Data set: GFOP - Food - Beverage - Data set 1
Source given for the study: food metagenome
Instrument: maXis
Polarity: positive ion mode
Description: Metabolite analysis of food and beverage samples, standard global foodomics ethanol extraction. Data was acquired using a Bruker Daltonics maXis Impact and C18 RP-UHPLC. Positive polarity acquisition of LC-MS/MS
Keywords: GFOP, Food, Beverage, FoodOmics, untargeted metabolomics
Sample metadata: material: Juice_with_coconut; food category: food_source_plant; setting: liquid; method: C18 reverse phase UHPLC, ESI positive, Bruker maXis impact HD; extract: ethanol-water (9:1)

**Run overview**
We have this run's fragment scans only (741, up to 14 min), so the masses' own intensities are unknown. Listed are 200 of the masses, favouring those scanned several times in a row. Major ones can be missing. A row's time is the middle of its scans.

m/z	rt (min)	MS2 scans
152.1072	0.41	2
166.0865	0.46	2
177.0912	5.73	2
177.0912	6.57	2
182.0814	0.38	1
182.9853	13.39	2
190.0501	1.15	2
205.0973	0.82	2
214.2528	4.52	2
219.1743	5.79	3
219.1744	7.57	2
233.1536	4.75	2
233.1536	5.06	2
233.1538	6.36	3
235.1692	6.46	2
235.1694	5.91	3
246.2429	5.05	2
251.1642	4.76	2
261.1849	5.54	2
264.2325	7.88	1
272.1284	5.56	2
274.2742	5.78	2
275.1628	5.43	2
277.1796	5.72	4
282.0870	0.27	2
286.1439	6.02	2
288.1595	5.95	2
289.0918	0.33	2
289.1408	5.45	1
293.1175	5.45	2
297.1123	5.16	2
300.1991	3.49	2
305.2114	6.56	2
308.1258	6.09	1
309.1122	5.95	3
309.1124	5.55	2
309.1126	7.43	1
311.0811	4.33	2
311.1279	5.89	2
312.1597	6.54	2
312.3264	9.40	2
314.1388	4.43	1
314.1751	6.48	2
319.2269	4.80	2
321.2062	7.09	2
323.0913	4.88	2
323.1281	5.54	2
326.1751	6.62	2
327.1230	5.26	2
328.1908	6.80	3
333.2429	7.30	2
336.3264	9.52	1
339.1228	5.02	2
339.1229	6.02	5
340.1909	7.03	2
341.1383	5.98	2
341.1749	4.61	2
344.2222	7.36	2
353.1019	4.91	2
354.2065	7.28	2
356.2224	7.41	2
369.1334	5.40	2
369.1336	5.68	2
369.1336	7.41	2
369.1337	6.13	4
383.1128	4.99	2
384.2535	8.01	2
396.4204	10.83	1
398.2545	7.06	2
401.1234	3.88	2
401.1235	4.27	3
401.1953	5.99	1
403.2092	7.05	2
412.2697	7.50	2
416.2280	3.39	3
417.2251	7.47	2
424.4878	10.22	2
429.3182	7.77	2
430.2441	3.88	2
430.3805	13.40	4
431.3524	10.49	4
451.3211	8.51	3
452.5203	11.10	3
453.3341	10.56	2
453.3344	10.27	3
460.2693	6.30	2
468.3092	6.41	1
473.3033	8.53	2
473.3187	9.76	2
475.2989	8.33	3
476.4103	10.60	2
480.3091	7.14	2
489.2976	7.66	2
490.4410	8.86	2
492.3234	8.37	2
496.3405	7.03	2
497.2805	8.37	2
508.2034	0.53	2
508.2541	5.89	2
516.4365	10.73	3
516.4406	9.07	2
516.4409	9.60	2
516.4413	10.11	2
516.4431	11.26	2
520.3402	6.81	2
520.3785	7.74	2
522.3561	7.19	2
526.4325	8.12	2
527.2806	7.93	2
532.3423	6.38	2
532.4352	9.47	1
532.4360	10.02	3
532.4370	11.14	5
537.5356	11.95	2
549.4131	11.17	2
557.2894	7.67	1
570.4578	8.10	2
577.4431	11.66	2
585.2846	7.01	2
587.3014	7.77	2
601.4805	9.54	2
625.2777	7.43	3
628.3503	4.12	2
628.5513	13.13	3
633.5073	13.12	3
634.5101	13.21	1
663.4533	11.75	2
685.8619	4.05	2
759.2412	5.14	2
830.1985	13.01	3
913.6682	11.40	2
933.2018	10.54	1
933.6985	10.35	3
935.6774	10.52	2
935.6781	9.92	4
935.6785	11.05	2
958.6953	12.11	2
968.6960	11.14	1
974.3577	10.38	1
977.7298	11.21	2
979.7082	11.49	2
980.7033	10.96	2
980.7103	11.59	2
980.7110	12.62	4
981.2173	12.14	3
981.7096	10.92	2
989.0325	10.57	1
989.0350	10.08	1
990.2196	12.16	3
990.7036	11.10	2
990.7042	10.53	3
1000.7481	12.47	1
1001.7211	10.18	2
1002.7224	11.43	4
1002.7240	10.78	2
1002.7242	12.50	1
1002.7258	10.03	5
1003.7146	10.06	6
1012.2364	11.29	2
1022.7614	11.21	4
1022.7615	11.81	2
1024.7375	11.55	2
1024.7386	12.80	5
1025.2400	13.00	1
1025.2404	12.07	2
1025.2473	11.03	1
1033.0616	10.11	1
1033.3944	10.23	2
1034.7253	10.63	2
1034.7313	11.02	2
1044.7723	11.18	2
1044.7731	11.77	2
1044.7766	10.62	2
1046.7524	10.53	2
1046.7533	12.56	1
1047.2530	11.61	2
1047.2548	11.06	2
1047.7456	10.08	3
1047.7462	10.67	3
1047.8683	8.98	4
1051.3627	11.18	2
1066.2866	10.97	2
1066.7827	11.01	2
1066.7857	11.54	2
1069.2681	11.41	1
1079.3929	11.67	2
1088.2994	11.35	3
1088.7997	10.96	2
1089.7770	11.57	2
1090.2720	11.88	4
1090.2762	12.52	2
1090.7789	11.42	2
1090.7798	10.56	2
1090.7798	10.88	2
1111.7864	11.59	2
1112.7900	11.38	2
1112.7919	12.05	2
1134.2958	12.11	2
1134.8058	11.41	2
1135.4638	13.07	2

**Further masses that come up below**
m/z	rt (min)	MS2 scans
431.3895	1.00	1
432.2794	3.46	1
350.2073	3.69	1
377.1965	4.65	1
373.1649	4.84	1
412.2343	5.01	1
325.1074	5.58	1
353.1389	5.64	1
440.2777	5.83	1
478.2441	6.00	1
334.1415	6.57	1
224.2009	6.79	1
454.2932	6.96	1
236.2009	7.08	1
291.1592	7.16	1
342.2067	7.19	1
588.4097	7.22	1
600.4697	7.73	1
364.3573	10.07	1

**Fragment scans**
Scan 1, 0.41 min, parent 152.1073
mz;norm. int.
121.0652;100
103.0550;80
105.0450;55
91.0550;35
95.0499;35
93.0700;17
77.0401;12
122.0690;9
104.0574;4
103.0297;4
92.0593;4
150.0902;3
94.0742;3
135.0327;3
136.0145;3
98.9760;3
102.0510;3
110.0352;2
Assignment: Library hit: N-Methyltyramine; C9H13NO; [M+H]+; CNCCc1ccc(O)cc1. Compound class: Benzenoids > Benzene and substituted derivatives.
Assigned peaks: 91.0550 C7H7+ benzyl/tropylium; 93.0700 C7H9+ (C2H5NO lost); 95.0499 C6H7O+ (*c1ccc(O)cc1); 103.0550 C8H7+; 121.0652 C8H9O+ (CH5N lost)

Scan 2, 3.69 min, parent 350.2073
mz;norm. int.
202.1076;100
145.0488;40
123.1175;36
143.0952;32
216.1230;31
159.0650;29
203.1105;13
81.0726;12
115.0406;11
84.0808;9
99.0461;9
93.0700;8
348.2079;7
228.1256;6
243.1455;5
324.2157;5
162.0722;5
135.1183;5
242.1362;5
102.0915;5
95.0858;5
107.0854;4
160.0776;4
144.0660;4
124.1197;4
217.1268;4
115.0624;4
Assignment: [M+H]+ of C18H27N3O4; a weak lead is Ile-Ala-Phe, CCC(C)C(N)C(=O)NC(C)C(=O)NC(Cc1ccccc1)C(=O)O or something close to it. This scan alone may not settle the call.
Assigned peaks: 84.0808 C5H10N+; 93.0700 C7H9+; 95.0858 C7H11+; 102.0915 C5H12NO+; 107.0854 C8H11+; 123.1175 C9H15+; 144.0660 C6H10NO3+; 159.0650 C7H11O4+; 202.1076 C9H16NO4+; 216.1230 C10H18NO4+

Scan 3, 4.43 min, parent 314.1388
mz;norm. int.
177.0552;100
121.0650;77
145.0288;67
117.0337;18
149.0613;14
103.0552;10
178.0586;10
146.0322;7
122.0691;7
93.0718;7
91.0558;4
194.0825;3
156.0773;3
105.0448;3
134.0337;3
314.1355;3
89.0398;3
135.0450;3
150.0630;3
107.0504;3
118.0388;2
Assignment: Putatively feruloyltyramine (C18H19NO4, [M+H]+): COc1cc(C=CC(=O)NCCc2ccc(O)cc2)ccc1O. Belongs to Benzenoids > Phenols.
Assigned peaks: 103.0552 C8H7+; 117.0337 C8H5O+; 121.0650 C8H9O+ (*CCc1ccc(O)cc1); 135.0450 C8H7O2+; 145.0288 C9H5O2+; 177.0552 C10H9O3+ feruloyl acylium; 194.0825 C10H12NO3+ (*NC(=O)C=Cc1ccc(O)c(OC)c1)

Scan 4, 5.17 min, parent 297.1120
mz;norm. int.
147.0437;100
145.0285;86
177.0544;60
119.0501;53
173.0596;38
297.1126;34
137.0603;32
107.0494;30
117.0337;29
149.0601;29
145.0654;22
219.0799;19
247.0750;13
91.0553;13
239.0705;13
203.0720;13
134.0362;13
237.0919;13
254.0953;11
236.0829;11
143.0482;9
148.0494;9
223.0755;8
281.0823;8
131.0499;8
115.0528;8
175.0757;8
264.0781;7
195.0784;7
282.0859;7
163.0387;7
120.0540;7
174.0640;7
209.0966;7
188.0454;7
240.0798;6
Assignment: [M+H]+ of C18H16O4, probably COc1cc(C=CC(=O)C=Cc2ccc(O)cc2)ccc1O.
Chance of each structure for C18H16O4 [M+H]+: COc1cc(C=CC(=O)C=Cc2ccc(O)cc2)ccc1O, p=72%; something else, p=28%
Assigned peaks: 91.0553 C7H7+ benzyl/tropylium; 107.0494 C7H7O+; 117.0337 C8H5O+; 119.0501 C8H7O+ (*C=Cc1ccc(O)cc1); 131.0499 C9H7O+; 134.0362 C8H6O2+•; 137.0603 C8H9O2+; 145.0285 C9H5O2+; 145.0654 C10H9O+; 147.0437 C9H7O2+ coumaroyl acylium; 149.0601 C9H9O2+; 163.0387 C9H7O3+ caffeoyl acylium; 173.0596 C11H9O2+ (*C=CC(=O)C=Cc1ccc(O)cc1); 175.0757 C11H11O2+ (*C=CC(=O)C=Cc1ccc(O)cc1); 177.0544 C10H9O3+ feruloyl acylium; 209.0966 C15H13O+ (C3H4O3 lost); 219.0799 C16H11O+ (C2H6O3 lost); 223.0755 C15H11O2+ (C3H6O2 lost); 236.0829 C16H12O2+•; 237.0919 C16H13O2+ (C2H4O2 lost); 239.0705 C15H11O3+ (C3H6O lost); 247.0750 C17H11O2+; 281.0823 C17H13O4+ (CH4 lost); 297.1126 C18H17O4+ (precursor)

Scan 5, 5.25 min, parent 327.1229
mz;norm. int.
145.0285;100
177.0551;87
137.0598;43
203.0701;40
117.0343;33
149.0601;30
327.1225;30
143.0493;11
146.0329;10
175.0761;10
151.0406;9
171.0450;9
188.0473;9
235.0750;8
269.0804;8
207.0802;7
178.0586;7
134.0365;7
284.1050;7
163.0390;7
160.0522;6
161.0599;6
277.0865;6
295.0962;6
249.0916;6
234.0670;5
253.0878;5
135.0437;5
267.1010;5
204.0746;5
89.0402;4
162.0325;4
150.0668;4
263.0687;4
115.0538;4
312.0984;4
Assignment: Tentatively 1,5-Bis(4-hydroxy-3-methoxyphenyl)-1,4-pentadien-3-one, COc1cc(C=CC(=O)C=Cc2ccc(O)c(OC)c2)ccc1O (C19H18O5, [M+H]+). Class: Cinnamic acids and derivatives.
Chance of each structure for C19H18O5 [M+H]+: 1,5-Bis(4-hydroxy-3-methoxyphenyl)-1,4-pentadien-3-one, COc1cc(C=CC(=O)C=Cc2ccc(O)c(OC)c2)ccc1O, p=58%; 1,5-bis(2-hydroxy-5-methoxyphenyl)penta-1,4-dien-3-one, COc1ccc(O)c(C=CC(=O)C=Cc2cc(OC)ccc2O)c1, p=9%; something else, p=33%
Assigned peaks: 117.0343 C8H5O+; 135.0437 C8H7O2+; 137.0598 C8H9O2+; 143.0493 C10H7O+; 145.0285 C9H5O2+; 149.0601 C9H9O2+; 161.0599 C10H9O2+; 163.0390 C9H7O3+; 171.0450 C11H7O2+; 175.0761 C11H11O2+; 177.0551 C10H9O3+; 203.0701 C12H11O3+; 207.0802 C15H11O+; 235.0750 C16H11O2+ (C3H8O3 lost); 249.0916 C17H13O2+ (C2H6O3 lost); 269.0804 C16H13O4+ (C3H6O lost); 277.0865 C18H13O3+; 295.0962 C18H15O4+ (CH4O lost); 327.1225 C19H19O5+ (precursor)

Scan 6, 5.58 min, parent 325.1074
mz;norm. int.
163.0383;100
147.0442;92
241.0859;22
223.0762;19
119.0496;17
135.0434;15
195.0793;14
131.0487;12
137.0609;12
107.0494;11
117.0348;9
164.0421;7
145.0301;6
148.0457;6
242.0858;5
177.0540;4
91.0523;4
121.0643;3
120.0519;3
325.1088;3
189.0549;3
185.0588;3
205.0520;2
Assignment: [M+H-H2O]+ of C19H18O6; a weak lead is 6-Demethoxytangeretin, COc1ccc(-c2cc(=O)c3c(OC)cc(OC)c(OC)c3o2)cc1 or something close to it. This ion alone may not settle the call.
Assigned peaks: 107.0494 C7H7O+; 119.0496 C8H7O+; 131.0487 C9H7O+; 135.0434 C8H7O2+; 137.0609 C8H9O2+; 147.0442 C9H7O2+; 163.0383 C9H7O3+; 223.0762 C15H11O2+; 241.0859 C15H13O3+ (C4H4O2 lost); 325.1088 C19H17O5+ (precursor)

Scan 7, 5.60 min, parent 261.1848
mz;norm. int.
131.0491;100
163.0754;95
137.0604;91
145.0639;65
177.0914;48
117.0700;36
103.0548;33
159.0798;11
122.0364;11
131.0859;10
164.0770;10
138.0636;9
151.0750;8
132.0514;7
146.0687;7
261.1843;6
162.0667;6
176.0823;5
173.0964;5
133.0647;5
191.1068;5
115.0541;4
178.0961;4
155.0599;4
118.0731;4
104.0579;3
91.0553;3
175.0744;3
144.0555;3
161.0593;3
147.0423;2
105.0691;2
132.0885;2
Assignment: Tentatively Paradol, CCCCCCCC(=O)CCc1ccc(O)c(OC)c1 (C17H26O3, [M+H-H2O]+). Class: Phenols.
Chance of each structure for C17H26O3 [M+H-H2O]+: Paradol, CCCCCCCC(=O)CCc1ccc(O)c(OC)c1, p=67%; something else, p=33%
Assigned peaks: 103.0548 C8H7+; 115.0541 C9H7+; 117.0700 C9H9+; 122.0364 C7H6O2+•; 131.0491 C9H7O+; 131.0859 C10H11+; 133.0647 C9H9O+; 137.0604 C8H9O2+; 151.0750 C9H11O2+; 159.0798 C11H11O+; 163.0754 C10H11O2+ (C7H14 lost); 173.0964 C12H13O+ (C5H12O lost); 177.0914 C11H13O2+ (C6H12 lost); 191.1068 C12H15O2+ (C5H10 lost); 261.1843 C17H25O2+ (precursor)

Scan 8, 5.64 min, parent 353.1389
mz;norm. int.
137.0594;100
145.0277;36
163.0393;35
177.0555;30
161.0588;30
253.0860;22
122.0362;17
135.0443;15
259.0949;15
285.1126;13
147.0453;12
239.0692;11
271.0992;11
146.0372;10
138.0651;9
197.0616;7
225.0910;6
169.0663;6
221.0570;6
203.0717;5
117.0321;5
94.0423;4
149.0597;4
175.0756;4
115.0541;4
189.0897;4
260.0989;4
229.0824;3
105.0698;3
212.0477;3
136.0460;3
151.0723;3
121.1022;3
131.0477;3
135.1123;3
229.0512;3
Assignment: [M+H]+ of C21H20O5; a weak lead is 1,7-bis(4-hydroxy-3-methoxyphenyl)-1,4,6-heptatrien-3-one, COc1cc(C=CC=CC(=O)C=Cc2ccc(O)c(OC)c2)ccc1O or something close to it. This scan alone may not settle the call.
Chance of each structure for C21H20O5 [M+H]+: 1,7-bis(4-hydroxy-3-methoxyphenyl)-1,4,6-heptatrien-3-one, COc1cc(C=CC=CC(=O)C=Cc2ccc(O)c(OC)c2)ccc1O, p=34%; COc1cc(C=CC(O)=CC(=O)C=Cc2ccc(O)c(C)c2)ccc1O, p=4%; 7,7-bis(4-hydroxy-3-methoxyphenyl)hepta-1,4,6-trien-3-one, C=CC(=O)C=CC=C(c1ccc(O)c(OC)c1)c1ccc(O)c(OC)c1, p=3%; something else, p=59%
Assigned peaks: 122.0362 C7H6O2+•; 135.0443 C8H7O2+; 137.0594 C8H9O2+; 146.0372 C9H6O2+•; 147.0453 C9H7O2+; 149.0597 C9H9O2+; 163.0393 C9H7O3+; 177.0555 C10H9O3+; 225.0910 C15H13O2+; 253.0860 C16H13O3+; 285.1126 C17H17O4+ (C4H4O lost)

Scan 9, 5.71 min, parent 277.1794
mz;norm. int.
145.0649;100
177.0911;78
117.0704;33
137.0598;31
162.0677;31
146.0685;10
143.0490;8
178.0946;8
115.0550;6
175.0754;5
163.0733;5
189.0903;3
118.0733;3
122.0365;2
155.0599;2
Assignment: 6-Gingerol, C17H26O4, [M+H-H2O]+, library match (level 2). SMILES CCCCCC(O)CC(=O)CCc1ccc(O)c(OC)c1. Class: Benzenoids / Phenols.
Assigned peaks: 115.0550 C9H7+; 117.0704 C9H9+; 137.0598 C8H9O2+; 143.0490 C10H7O+; 145.0649 C10H9O+; 162.0677 C10H10O2+•; 175.0754 C11H11O2+; 177.0911 C11H13O2+

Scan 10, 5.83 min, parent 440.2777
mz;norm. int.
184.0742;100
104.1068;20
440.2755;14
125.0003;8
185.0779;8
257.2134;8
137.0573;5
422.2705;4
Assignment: LPC 12:0, C20H42NO7P, [M+H]+; lysophosphatidylcholine by its class-specific fragments.
Assigned peaks: 104.1068 C5H14NO+; 125.0003 C2H6O4P+; 184.0742 C5H15NO4P+; 440.2755 C20H43NO7P+ (precursor)

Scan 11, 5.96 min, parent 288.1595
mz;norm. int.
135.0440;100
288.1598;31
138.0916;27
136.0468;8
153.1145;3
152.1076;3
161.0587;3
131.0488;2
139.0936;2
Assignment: [M+H]+ of Piperanine (C17H21NO3); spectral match. O=C(C=CCCc1ccc2c(c1)OCO2)N1CCCCC1.
Assigned peaks: 131.0488 C9H7O+; 135.0440 C8H7O2+ methylenedioxybenzyl or methoxybenzoyl; 138.0916 C8H12NO+ (*C=CC(=O)N1CCCCC1); 152.1076 C9H14NO+ (*CC=CC(=O)N1CCCCC1); 288.1598 C17H22NO3+ (precursor)

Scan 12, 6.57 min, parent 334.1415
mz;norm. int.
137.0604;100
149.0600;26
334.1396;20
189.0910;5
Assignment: Tentatively Piperettine, O=C(C=CC=CC=Cc1ccc2c(c1)OCO2)N1CCCCC1 (C19H21NO3, [M+Na]+). Class: Benzodioxoles. This ion alone may not settle the call.
Assigned peaks: 137.0604 C8H9O2+; 149.0600 C9H9O2+; 189.0910 C12H13O2+; 334.1396 C19H21NNaO3+ (precursor)

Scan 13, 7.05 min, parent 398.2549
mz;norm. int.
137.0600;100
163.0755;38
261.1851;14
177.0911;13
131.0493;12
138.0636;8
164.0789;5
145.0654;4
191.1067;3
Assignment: [M+NH4]+ of C21H32O6; a weak lead is Diacetoxy-6-gingerdiol, CCCCCC(CC(CCc1ccc(O)c(OC)c1)OC(C)=O)OC(C)=O or something close to it. Class: Fatty Acyls.
Assigned peaks: 131.0493 C9H7O+; 137.0600 C8H9O2+; 145.0654 C10H9O+; 163.0755 C10H11O2+; 177.0911 C11H13O2+; 261.1851 C17H25O2+

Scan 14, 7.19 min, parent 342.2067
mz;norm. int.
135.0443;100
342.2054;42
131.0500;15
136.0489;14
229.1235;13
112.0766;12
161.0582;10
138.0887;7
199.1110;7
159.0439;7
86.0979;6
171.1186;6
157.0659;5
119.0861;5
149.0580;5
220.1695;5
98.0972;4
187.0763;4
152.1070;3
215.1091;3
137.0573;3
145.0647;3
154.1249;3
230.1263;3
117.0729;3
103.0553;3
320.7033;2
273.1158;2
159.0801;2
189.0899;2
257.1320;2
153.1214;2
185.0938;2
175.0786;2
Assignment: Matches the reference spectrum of Pipernonaline. Formula C21H27NO3, ion [M+H]+, structure O=C(C=CCCCCC=Cc1ccc2c(c1)OCO2)N1CCCCC1. Belongs to Benzodioxoles.
Assigned peaks: 98.0972 C6H12N+; 103.0553 C8H7+; 112.0766 C6H10NO+ (*C(=O)N1CCCCC1); 131.0500 C9H7O+; 135.0443 C8H7O2+; 145.0647 C10H9O+; 152.1070 C9H14NO+ (*CC=CC(=O)N1CCCCC1); 157.0659 C11H9O+; 159.0439 C10H7O2+; 159.0801 C11H11O+; 187.0763 C12H11O2+; 220.1695 C14H22NO+ (*C=CCCCCC=CC(=O)N1CCCCC1); 229.1235 C15H17O2+ (*C=CCCCCC=Cc1ccc2c(c1)OCO2); 342.2054 C21H28NO3+ (precursor)

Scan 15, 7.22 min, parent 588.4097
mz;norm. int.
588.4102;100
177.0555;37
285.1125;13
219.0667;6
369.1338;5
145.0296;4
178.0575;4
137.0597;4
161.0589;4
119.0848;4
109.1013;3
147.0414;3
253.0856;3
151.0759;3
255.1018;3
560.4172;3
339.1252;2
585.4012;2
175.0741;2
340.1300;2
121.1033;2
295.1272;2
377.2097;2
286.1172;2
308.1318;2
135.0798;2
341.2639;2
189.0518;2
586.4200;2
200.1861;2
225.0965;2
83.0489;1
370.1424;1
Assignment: [M+Na]+ of C30H55N5O5; a weak lead is Viscumamide, CCC(C)C1NC(=O)C(CC(C)C)NC(=O)C(C(C)CC)NC(=O)C(CC(C)C)NC(=O)C(CC(C)C)NC1=O or something close to it. Class: Carboxylic acids and derivatives. This ion alone may not settle the call.
Assigned peaks: 109.1013 C8H13+; 119.0848 C9H11+; 137.0597 C8H9O2+; 145.0296 C9H5O2+; 147.0414 C7H8NaO2+; 151.0759 C9H11O2+; 177.0555 C10H9O3+; 219.0667 C13H7N4+; 225.0965 C7H14N4NaO3+; 253.0856 C16H13O3+; 255.1018 C16H15O3+; 295.1272 C12H20N2NaO5+; 560.4172 C29H55N5NaO4+ (CO lost); 588.4102 C30H55N5NaO5+ (precursor)

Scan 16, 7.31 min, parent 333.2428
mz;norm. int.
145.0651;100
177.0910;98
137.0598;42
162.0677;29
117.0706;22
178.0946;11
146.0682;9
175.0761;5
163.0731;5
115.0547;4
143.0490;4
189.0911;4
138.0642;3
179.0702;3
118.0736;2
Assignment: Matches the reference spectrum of 10-Gingerol. Formula C21H34O4, ion [M+H-H2O]+, structure CCCCCCCCCC(O)CC(=O)CCc1ccc(O)c(OC)c1. Chain isomers are possible.
Assigned peaks: 117.0706 C9H9+; 137.0598 C8H9O2+; 145.0651 C10H9O+; 162.0677 C10H10O2+•; 177.0910 C11H13O2+

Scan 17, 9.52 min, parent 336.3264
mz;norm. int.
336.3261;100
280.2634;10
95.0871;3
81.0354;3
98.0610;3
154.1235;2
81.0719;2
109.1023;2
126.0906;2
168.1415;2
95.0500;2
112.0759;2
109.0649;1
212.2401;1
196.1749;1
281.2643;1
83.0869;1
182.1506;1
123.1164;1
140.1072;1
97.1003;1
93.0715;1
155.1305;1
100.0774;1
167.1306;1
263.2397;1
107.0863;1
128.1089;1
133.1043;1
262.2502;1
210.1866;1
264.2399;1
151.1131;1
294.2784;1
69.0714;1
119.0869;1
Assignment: Tentatively the lipid FA 18:1 amide of pyrrolidine (C22H41NO, [M+H]+). This scan alone may not settle the call.
Assigned peaks: 95.0500 C6H7O+; 98.0610 C5H8NO+; 107.0863 C8H11+; 109.0649 C7H9O+; 109.1023 C8H13+; 112.0759 C6H10NO+; 123.1164 C9H15+; 126.0906 C7H12NO+; 140.1072 C8H14NO+; 154.1235 C9H16NO+; 210.1866 C13H24NO+; 280.2634 C18H34NO+ (C4H8 lost); 336.3261 C22H42NO+ (precursor)

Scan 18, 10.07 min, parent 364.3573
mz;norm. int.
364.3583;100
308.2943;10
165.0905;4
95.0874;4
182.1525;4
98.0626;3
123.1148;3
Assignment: Tentatively the lipid FA 20:2 amide of isobutylamine (C24H45NO, [M+H]+).

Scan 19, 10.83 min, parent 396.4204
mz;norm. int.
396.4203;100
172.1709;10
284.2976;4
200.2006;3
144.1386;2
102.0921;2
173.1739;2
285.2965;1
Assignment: [M+H]+ of C26H53NO; a weak lead is 16-methyl-N-octylheptadecanamide, CCCCCCCCNC(=O)CCCCCCCCCCCCCCC(C)C or something close to it. This scan alone may not settle the call.
Assigned peaks: 102.0921 C5H12NO+; 144.1386 C8H18NO+; 172.1709 C10H22NO+; 200.2006 C12H26NO+; 396.4203 C26H54NO+ (precursor)

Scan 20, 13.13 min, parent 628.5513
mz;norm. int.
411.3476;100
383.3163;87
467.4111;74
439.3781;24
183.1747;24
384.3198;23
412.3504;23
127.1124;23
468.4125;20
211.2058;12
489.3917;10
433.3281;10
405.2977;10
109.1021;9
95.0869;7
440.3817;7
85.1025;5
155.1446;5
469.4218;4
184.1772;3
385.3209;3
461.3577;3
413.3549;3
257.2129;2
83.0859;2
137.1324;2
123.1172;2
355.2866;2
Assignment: Level 3: TG 34:0 | C37H70O6 | [M+NH4]+.
Assigned peaks: 109.1021 C8H13+; 127.1124 C8H15O+; 183.1747 C12H23O+; 211.2058 C14H27O+; 383.3163 C23H43O4+; 411.3476 C25H47O4+; 439.3781 C27H51O4+; 467.4111 C29H55O4+

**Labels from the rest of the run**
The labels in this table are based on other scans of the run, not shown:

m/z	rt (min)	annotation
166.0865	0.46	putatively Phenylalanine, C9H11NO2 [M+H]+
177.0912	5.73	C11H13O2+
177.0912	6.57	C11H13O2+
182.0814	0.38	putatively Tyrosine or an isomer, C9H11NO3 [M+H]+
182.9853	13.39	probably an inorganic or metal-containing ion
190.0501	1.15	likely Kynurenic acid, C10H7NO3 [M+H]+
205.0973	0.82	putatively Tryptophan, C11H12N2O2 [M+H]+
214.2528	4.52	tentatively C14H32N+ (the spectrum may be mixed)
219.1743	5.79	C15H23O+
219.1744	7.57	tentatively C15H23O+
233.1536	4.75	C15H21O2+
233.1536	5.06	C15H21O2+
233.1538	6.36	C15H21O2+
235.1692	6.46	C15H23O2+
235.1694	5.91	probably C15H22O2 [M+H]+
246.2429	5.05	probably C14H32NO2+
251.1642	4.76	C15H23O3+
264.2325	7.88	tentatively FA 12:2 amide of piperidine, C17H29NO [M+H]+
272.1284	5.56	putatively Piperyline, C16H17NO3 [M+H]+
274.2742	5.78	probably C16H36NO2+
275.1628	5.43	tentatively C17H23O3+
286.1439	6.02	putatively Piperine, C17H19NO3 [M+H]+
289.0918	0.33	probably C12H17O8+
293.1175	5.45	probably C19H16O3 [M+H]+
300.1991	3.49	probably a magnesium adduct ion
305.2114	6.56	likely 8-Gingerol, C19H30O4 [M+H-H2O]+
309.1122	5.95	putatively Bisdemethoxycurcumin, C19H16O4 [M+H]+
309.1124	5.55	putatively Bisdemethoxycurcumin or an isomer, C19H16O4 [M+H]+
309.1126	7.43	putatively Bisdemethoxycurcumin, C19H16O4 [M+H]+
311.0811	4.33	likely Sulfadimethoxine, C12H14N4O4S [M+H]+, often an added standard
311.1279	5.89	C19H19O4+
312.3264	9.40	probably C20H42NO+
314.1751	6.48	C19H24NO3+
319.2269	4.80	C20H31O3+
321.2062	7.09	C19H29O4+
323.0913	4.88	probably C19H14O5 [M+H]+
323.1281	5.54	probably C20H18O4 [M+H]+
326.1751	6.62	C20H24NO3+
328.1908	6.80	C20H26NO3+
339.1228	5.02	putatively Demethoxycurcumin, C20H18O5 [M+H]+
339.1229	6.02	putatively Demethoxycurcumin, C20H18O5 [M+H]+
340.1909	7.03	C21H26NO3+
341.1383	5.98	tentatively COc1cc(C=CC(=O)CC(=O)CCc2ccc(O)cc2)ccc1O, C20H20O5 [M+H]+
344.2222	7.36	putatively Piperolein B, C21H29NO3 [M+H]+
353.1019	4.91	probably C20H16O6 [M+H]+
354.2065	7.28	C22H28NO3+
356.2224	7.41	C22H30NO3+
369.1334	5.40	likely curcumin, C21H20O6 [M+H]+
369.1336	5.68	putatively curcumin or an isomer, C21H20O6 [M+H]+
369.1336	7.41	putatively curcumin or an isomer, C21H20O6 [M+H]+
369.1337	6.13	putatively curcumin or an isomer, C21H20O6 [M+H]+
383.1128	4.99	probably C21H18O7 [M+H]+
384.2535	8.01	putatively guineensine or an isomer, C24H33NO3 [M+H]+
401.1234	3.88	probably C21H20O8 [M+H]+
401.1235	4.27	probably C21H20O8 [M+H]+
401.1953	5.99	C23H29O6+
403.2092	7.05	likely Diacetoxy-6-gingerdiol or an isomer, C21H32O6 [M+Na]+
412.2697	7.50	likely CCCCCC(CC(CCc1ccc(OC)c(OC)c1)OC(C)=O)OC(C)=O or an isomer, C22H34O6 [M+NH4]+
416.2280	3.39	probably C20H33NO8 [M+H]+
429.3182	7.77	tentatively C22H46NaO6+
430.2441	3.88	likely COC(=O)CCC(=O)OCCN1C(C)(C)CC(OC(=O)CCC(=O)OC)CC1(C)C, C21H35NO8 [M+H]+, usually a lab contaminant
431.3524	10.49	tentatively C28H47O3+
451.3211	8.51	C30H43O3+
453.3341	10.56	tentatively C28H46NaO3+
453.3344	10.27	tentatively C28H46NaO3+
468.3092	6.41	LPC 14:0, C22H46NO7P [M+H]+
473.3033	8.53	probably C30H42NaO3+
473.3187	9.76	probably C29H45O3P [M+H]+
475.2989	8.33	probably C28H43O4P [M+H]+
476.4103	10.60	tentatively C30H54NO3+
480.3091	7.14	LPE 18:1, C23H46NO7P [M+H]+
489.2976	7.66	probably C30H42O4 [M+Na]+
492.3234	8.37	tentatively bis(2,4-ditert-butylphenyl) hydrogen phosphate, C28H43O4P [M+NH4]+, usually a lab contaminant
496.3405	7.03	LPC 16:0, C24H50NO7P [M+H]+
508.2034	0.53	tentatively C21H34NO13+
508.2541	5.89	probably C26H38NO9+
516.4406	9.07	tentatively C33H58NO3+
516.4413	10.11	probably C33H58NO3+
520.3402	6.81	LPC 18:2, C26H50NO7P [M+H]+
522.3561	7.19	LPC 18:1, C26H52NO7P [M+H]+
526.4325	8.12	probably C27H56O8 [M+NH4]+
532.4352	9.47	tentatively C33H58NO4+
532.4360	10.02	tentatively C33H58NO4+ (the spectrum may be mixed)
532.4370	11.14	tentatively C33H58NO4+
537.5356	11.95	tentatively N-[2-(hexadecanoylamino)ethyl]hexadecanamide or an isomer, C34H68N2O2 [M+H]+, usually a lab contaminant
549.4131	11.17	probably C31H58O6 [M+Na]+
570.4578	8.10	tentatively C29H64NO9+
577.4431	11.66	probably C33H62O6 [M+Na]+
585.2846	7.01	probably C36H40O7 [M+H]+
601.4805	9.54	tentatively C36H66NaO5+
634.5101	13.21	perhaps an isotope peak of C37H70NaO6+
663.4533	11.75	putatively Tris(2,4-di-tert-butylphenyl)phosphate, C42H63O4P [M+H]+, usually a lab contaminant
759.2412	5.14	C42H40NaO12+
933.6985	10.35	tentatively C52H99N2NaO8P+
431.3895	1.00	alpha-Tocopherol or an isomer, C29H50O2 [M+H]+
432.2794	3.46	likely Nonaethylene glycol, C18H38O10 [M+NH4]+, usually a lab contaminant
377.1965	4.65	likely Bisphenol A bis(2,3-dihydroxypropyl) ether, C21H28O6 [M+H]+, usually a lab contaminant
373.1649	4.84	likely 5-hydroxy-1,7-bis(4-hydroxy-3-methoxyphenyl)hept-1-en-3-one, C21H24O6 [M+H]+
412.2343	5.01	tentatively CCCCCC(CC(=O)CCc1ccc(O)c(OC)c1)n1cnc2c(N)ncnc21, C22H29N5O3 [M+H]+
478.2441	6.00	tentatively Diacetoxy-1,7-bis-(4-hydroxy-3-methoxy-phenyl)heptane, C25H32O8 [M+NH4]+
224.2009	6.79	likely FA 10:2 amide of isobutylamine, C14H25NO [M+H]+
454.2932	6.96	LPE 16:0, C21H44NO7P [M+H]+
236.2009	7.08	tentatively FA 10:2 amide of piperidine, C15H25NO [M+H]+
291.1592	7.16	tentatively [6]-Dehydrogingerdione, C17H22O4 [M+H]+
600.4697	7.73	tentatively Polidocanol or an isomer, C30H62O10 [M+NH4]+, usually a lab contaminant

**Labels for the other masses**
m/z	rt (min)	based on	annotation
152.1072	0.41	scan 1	putatively N-Methyltyramine, C9H13NO [M+H]+
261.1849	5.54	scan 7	tentatively Paradol, C17H26O3 [M+H-H2O]+
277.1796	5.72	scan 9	putatively 6-Gingerol, C17H26O4 [M+H-H2O]+
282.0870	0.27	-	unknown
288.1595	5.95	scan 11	putatively Piperanine, C17H21NO3 [M+H]+
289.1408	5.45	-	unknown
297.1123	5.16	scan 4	likely COc1cc(C=CC(=O)C=Cc2ccc(O)cc2)ccc1O, C18H16O4 [M+H]+
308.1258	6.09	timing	probably [M+Na]+ of the molecule that gives 286.1439 (putatively Piperine)
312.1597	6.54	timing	probably [M+H]+ of the molecule that gives 334.1415 (tentatively Piperettine)
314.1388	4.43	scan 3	putatively feruloyltyramine, C18H19NO4 [M+H]+
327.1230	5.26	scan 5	tentatively 1,5-Bis(4-hydroxy-3-methoxyphenyl)-1,4-pentadien-3-one, C19H18O5 [M+H]+
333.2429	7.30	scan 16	putatively 10-Gingerol or an isomer, C21H34O4 [M+H-H2O]+
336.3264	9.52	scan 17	tentatively FA 18:1 amide of pyrrolidine, C22H41NO [M+H]+, usually a lab contaminant
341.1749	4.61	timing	probably [M+H-2H2O]+ of the molecule that gives 377.1965 (likely Bisphenol A bis(2,3-dihydroxypropyl) ether), usually a lab contaminant
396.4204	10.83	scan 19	tentatively 16-methyl-N-octylheptadecanamide or an isomer, C26H53NO [M+H]+
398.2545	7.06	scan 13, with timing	probably [M+NH4]+ of the molecule that gives 403.2092 (likely Diacetoxy-6-gingerdiol or an isomer)
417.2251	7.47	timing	probably [M+Na]+ of the molecule that gives 412.2697 (likely CCCCCC(CC(CCc1ccc(OC)c(OC)c1)OC(C)=O)OC(C)=O or an isomer)
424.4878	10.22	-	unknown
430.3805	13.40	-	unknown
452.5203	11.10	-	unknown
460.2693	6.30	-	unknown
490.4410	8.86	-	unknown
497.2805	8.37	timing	probably [M+Na]+ of the molecule that gives 492.3234 (C28H43O4P), usually a lab contaminant
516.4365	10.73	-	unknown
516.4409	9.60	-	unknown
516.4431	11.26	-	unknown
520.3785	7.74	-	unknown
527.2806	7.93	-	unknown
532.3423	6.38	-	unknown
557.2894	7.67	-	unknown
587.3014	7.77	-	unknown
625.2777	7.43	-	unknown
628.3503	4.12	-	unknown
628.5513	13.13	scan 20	TG 34:0, C37H70O6 [M+NH4]+
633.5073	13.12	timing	probably [M+Na]+ of the molecule that gives 628.5513 (TG 34:0)
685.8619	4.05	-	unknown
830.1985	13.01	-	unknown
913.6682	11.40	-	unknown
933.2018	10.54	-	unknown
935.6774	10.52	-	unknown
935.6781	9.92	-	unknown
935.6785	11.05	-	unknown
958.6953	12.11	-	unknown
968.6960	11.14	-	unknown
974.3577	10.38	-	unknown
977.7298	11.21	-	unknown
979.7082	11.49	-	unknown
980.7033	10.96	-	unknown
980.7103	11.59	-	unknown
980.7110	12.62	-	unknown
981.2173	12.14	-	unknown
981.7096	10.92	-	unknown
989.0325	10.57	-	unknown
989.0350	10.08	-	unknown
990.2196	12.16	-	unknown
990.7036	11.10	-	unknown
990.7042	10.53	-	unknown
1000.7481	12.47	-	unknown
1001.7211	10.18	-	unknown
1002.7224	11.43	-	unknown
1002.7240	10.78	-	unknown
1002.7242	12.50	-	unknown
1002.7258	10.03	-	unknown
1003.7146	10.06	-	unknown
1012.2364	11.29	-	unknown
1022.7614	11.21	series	probably an ethoxylated polymer, one of a series 44.026 Da apart in neutral mass
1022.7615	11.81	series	probably an ethoxylated polymer, one of a series 44.026 Da apart in neutral mass
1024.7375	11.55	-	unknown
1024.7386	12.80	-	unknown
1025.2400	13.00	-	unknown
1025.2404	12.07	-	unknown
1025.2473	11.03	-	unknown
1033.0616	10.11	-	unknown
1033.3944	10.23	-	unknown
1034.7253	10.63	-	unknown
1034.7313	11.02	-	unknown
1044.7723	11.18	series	probably an ethoxylated polymer, one of a series 44.026 Da apart in neutral mass
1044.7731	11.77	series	probably an ethoxylated polymer, one of a series 44.026 Da apart in neutral mass
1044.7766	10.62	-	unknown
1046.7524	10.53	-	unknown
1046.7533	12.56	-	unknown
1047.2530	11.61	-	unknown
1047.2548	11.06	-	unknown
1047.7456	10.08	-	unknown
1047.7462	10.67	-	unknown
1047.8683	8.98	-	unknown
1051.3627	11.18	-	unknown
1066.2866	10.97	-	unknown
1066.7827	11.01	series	probably an ethoxylated polymer, one of a series 44.026 Da apart in neutral mass
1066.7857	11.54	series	probably an ethoxylated polymer, one of a series 44.026 Da apart in neutral mass
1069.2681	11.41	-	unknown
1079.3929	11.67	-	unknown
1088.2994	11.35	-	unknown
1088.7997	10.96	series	probably an ethoxylated polymer, one of a series 44.026 Da apart in neutral mass
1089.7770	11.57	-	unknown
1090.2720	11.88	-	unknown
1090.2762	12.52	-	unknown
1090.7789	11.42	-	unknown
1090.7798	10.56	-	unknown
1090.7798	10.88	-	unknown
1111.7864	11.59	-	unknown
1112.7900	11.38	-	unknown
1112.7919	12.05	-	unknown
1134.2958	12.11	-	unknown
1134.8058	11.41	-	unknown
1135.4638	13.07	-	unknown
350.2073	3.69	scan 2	tentatively Ile-Ala-Phe or an isomer, C18H27N3O4 [M+H]+
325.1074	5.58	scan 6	tentatively 6-Demethoxytangeretin or an isomer, C19H18O6 [M+H-H2O]+
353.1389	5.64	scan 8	tentatively 1,7-bis(4-hydroxy-3-methoxyphenyl)-1,4,6-heptatrien-3-one or an isomer, C21H20O5 [M+H]+
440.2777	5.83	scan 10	LPC 12:0, C20H42NO7P [M+H]+
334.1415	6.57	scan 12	tentatively Piperettine, C19H21NO3 [M+Na]+
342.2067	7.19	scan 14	putatively Pipernonaline, C21H27NO3 [M+H]+
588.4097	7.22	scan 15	tentatively Viscumamide or an isomer, C30H55N5O5 [M+Na]+
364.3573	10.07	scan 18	tentatively FA 20:2 amide of isobutylamine, C24H45NO [M+H]+

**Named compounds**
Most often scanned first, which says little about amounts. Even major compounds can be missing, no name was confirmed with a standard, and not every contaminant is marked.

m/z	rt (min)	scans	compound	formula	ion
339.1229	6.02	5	putatively Demethoxycurcumin	C20H18O5	[M+H]+
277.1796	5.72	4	putatively 6-Gingerol	C17H26O4	[M+H-H2O]+
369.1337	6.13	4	putatively curcumin or an isomer	C21H20O6	[M+H]+
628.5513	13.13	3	TG 34:0	C37H70O6	[M+NH4]+
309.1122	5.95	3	putatively Bisdemethoxycurcumin	C19H16O4	[M+H]+
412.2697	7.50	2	likely CCCCCC(CC(CCc1ccc(OC)c(OC)c1)OC(C)=O)OC(C)=O or an isomer	C22H34O6	[M+NH4]+
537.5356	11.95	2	tentatively N-[2-(hexadecanoylamino)ethyl]hexadecanamide or an isomer, usually a lab contaminant	C34H68N2O2	[M+H]+
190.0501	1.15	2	likely Kynurenic acid	C10H7NO3	[M+H]+
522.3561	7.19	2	LPC 18:1	C26H52NO7P	[M+H]+
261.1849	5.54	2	tentatively Paradol	C17H26O3	[M+H-H2O]+
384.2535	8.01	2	putatively guineensine or an isomer	C24H33NO3	[M+H]+
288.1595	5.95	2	putatively Piperanine	C17H21NO3	[M+H]+
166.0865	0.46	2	putatively Phenylalanine	C9H11NO2	[M+H]+
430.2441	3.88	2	likely COC(=O)CCC(=O)OCCN1C(C)(C)CC(OC(=O)CCC(=O)OC)CC1(C)C, usually a lab contaminant	C21H35NO8	[M+H]+
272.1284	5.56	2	putatively Piperyline	C16H17NO3	[M+H]+
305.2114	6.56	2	likely 8-Gingerol	C19H30O4	[M+H-H2O]+
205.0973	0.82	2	putatively Tryptophan	C11H12N2O2	[M+H]+
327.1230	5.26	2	tentatively 1,5-Bis(4-hydroxy-3-methoxyphenyl)-1,4-pentadien-3-one	C19H18O5	[M+H]+
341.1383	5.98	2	tentatively COc1cc(C=CC(=O)CC(=O)CCc2ccc(O)cc2)ccc1O	C20H20O5	[M+H]+
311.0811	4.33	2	likely Sulfadimethoxine, often an added standard	C12H14N4O4S	[M+H]+
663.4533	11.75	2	putatively Tris(2,4-di-tert-butylphenyl)phosphate, usually a lab contaminant	C42H63O4P	[M+H]+
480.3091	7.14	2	LPE 18:1	C23H46NO7P	[M+H]+
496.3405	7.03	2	LPC 16:0	C24H50NO7P	[M+H]+
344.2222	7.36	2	putatively Piperolein B	C21H29NO3	[M+H]+
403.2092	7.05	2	likely Diacetoxy-6-gingerdiol or an isomer	C21H32O6	[M+Na]+
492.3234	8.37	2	tentatively bis(2,4-ditert-butylphenyl) hydrogen phosphate, usually a lab contaminant	C28H43O4P	[M+NH4]+
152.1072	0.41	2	putatively N-Methyltyramine	C9H13NO	[M+H]+
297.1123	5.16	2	likely COc1cc(C=CC(=O)C=Cc2ccc(O)cc2)ccc1O	C18H16O4	[M+H]+
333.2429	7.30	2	putatively 10-Gingerol or an isomer	C21H34O4	[M+H-H2O]+
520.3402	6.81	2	LPC 18:2	C26H50NO7P	[M+H]+
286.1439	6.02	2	putatively Piperine	C17H19NO3	[M+H]+
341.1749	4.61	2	likely Bisphenol A bis(2,3-dihydroxypropyl) ether, usually a lab contaminant	C21H28O6	probably [M+H-2H2O]+
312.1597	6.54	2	tentatively Piperettine	C19H21NO3	probably [M+H]+
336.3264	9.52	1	tentatively FA 18:1 amide of pyrrolidine, usually a lab contaminant	C22H41NO	[M+H]+
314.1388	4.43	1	putatively feruloyltyramine	C18H19NO4	[M+H]+
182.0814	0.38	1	putatively Tyrosine or an isomer	C9H11NO3	[M+H]+
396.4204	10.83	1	tentatively 16-methyl-N-octylheptadecanamide or an isomer	C26H53NO	[M+H]+
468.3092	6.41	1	LPC 14:0	C22H46NO7P	[M+H]+
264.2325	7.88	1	tentatively FA 12:2 amide of piperidine	C17H29NO	[M+H]+
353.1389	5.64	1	tentatively 1,7-bis(4-hydroxy-3-methoxyphenyl)-1,4,6-heptatrien-3-one or an isomer	C21H20O5	[M+H]+
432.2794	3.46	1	likely Nonaethylene glycol, usually a lab contaminant	C18H38O10	[M+NH4]+
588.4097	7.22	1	tentatively Viscumamide or an isomer	C30H55N5O5	[M+Na]+
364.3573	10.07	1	tentatively FA 20:2 amide of isobutylamine	C24H45NO	[M+H]+
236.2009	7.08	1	tentatively FA 10:2 amide of piperidine	C15H25NO	[M+H]+
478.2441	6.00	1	tentatively Diacetoxy-1,7-bis-(4-hydroxy-3-methoxy-phenyl)heptane	C25H32O8	[M+NH4]+
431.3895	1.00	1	alpha-Tocopherol or an isomer	C29H50O2	[M+H]+
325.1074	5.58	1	tentatively 6-Demethoxytangeretin or an isomer	C19H18O6	[M+H-H2O]+
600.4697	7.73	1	tentatively Polidocanol or an isomer, usually a lab contaminant	C30H62O10	[M+NH4]+
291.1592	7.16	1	tentatively [6]-Dehydrogingerdione	C17H22O4	[M+H]+
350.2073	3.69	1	tentatively Ile-Ala-Phe or an isomer	C18H27N3O4	[M+H]+
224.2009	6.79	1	likely FA 10:2 amide of isobutylamine	C14H25NO	[M+H]+
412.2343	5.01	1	tentatively CCCCCC(CC(=O)CCc1ccc(O)c(OC)c1)n1cnc2c(N)ncnc21	C22H29N5O3	[M+H]+
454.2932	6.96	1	LPE 16:0	C21H44NO7P	[M+H]+
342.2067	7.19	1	putatively Pipernonaline	C21H27NO3	[M+H]+
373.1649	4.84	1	likely 5-hydroxy-1,7-bis(4-hydroxy-3-methoxyphenyl)hept-1-en-3-one	C21H24O6	[M+H]+
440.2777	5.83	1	LPC 12:0	C20H42NO7P	[M+H]+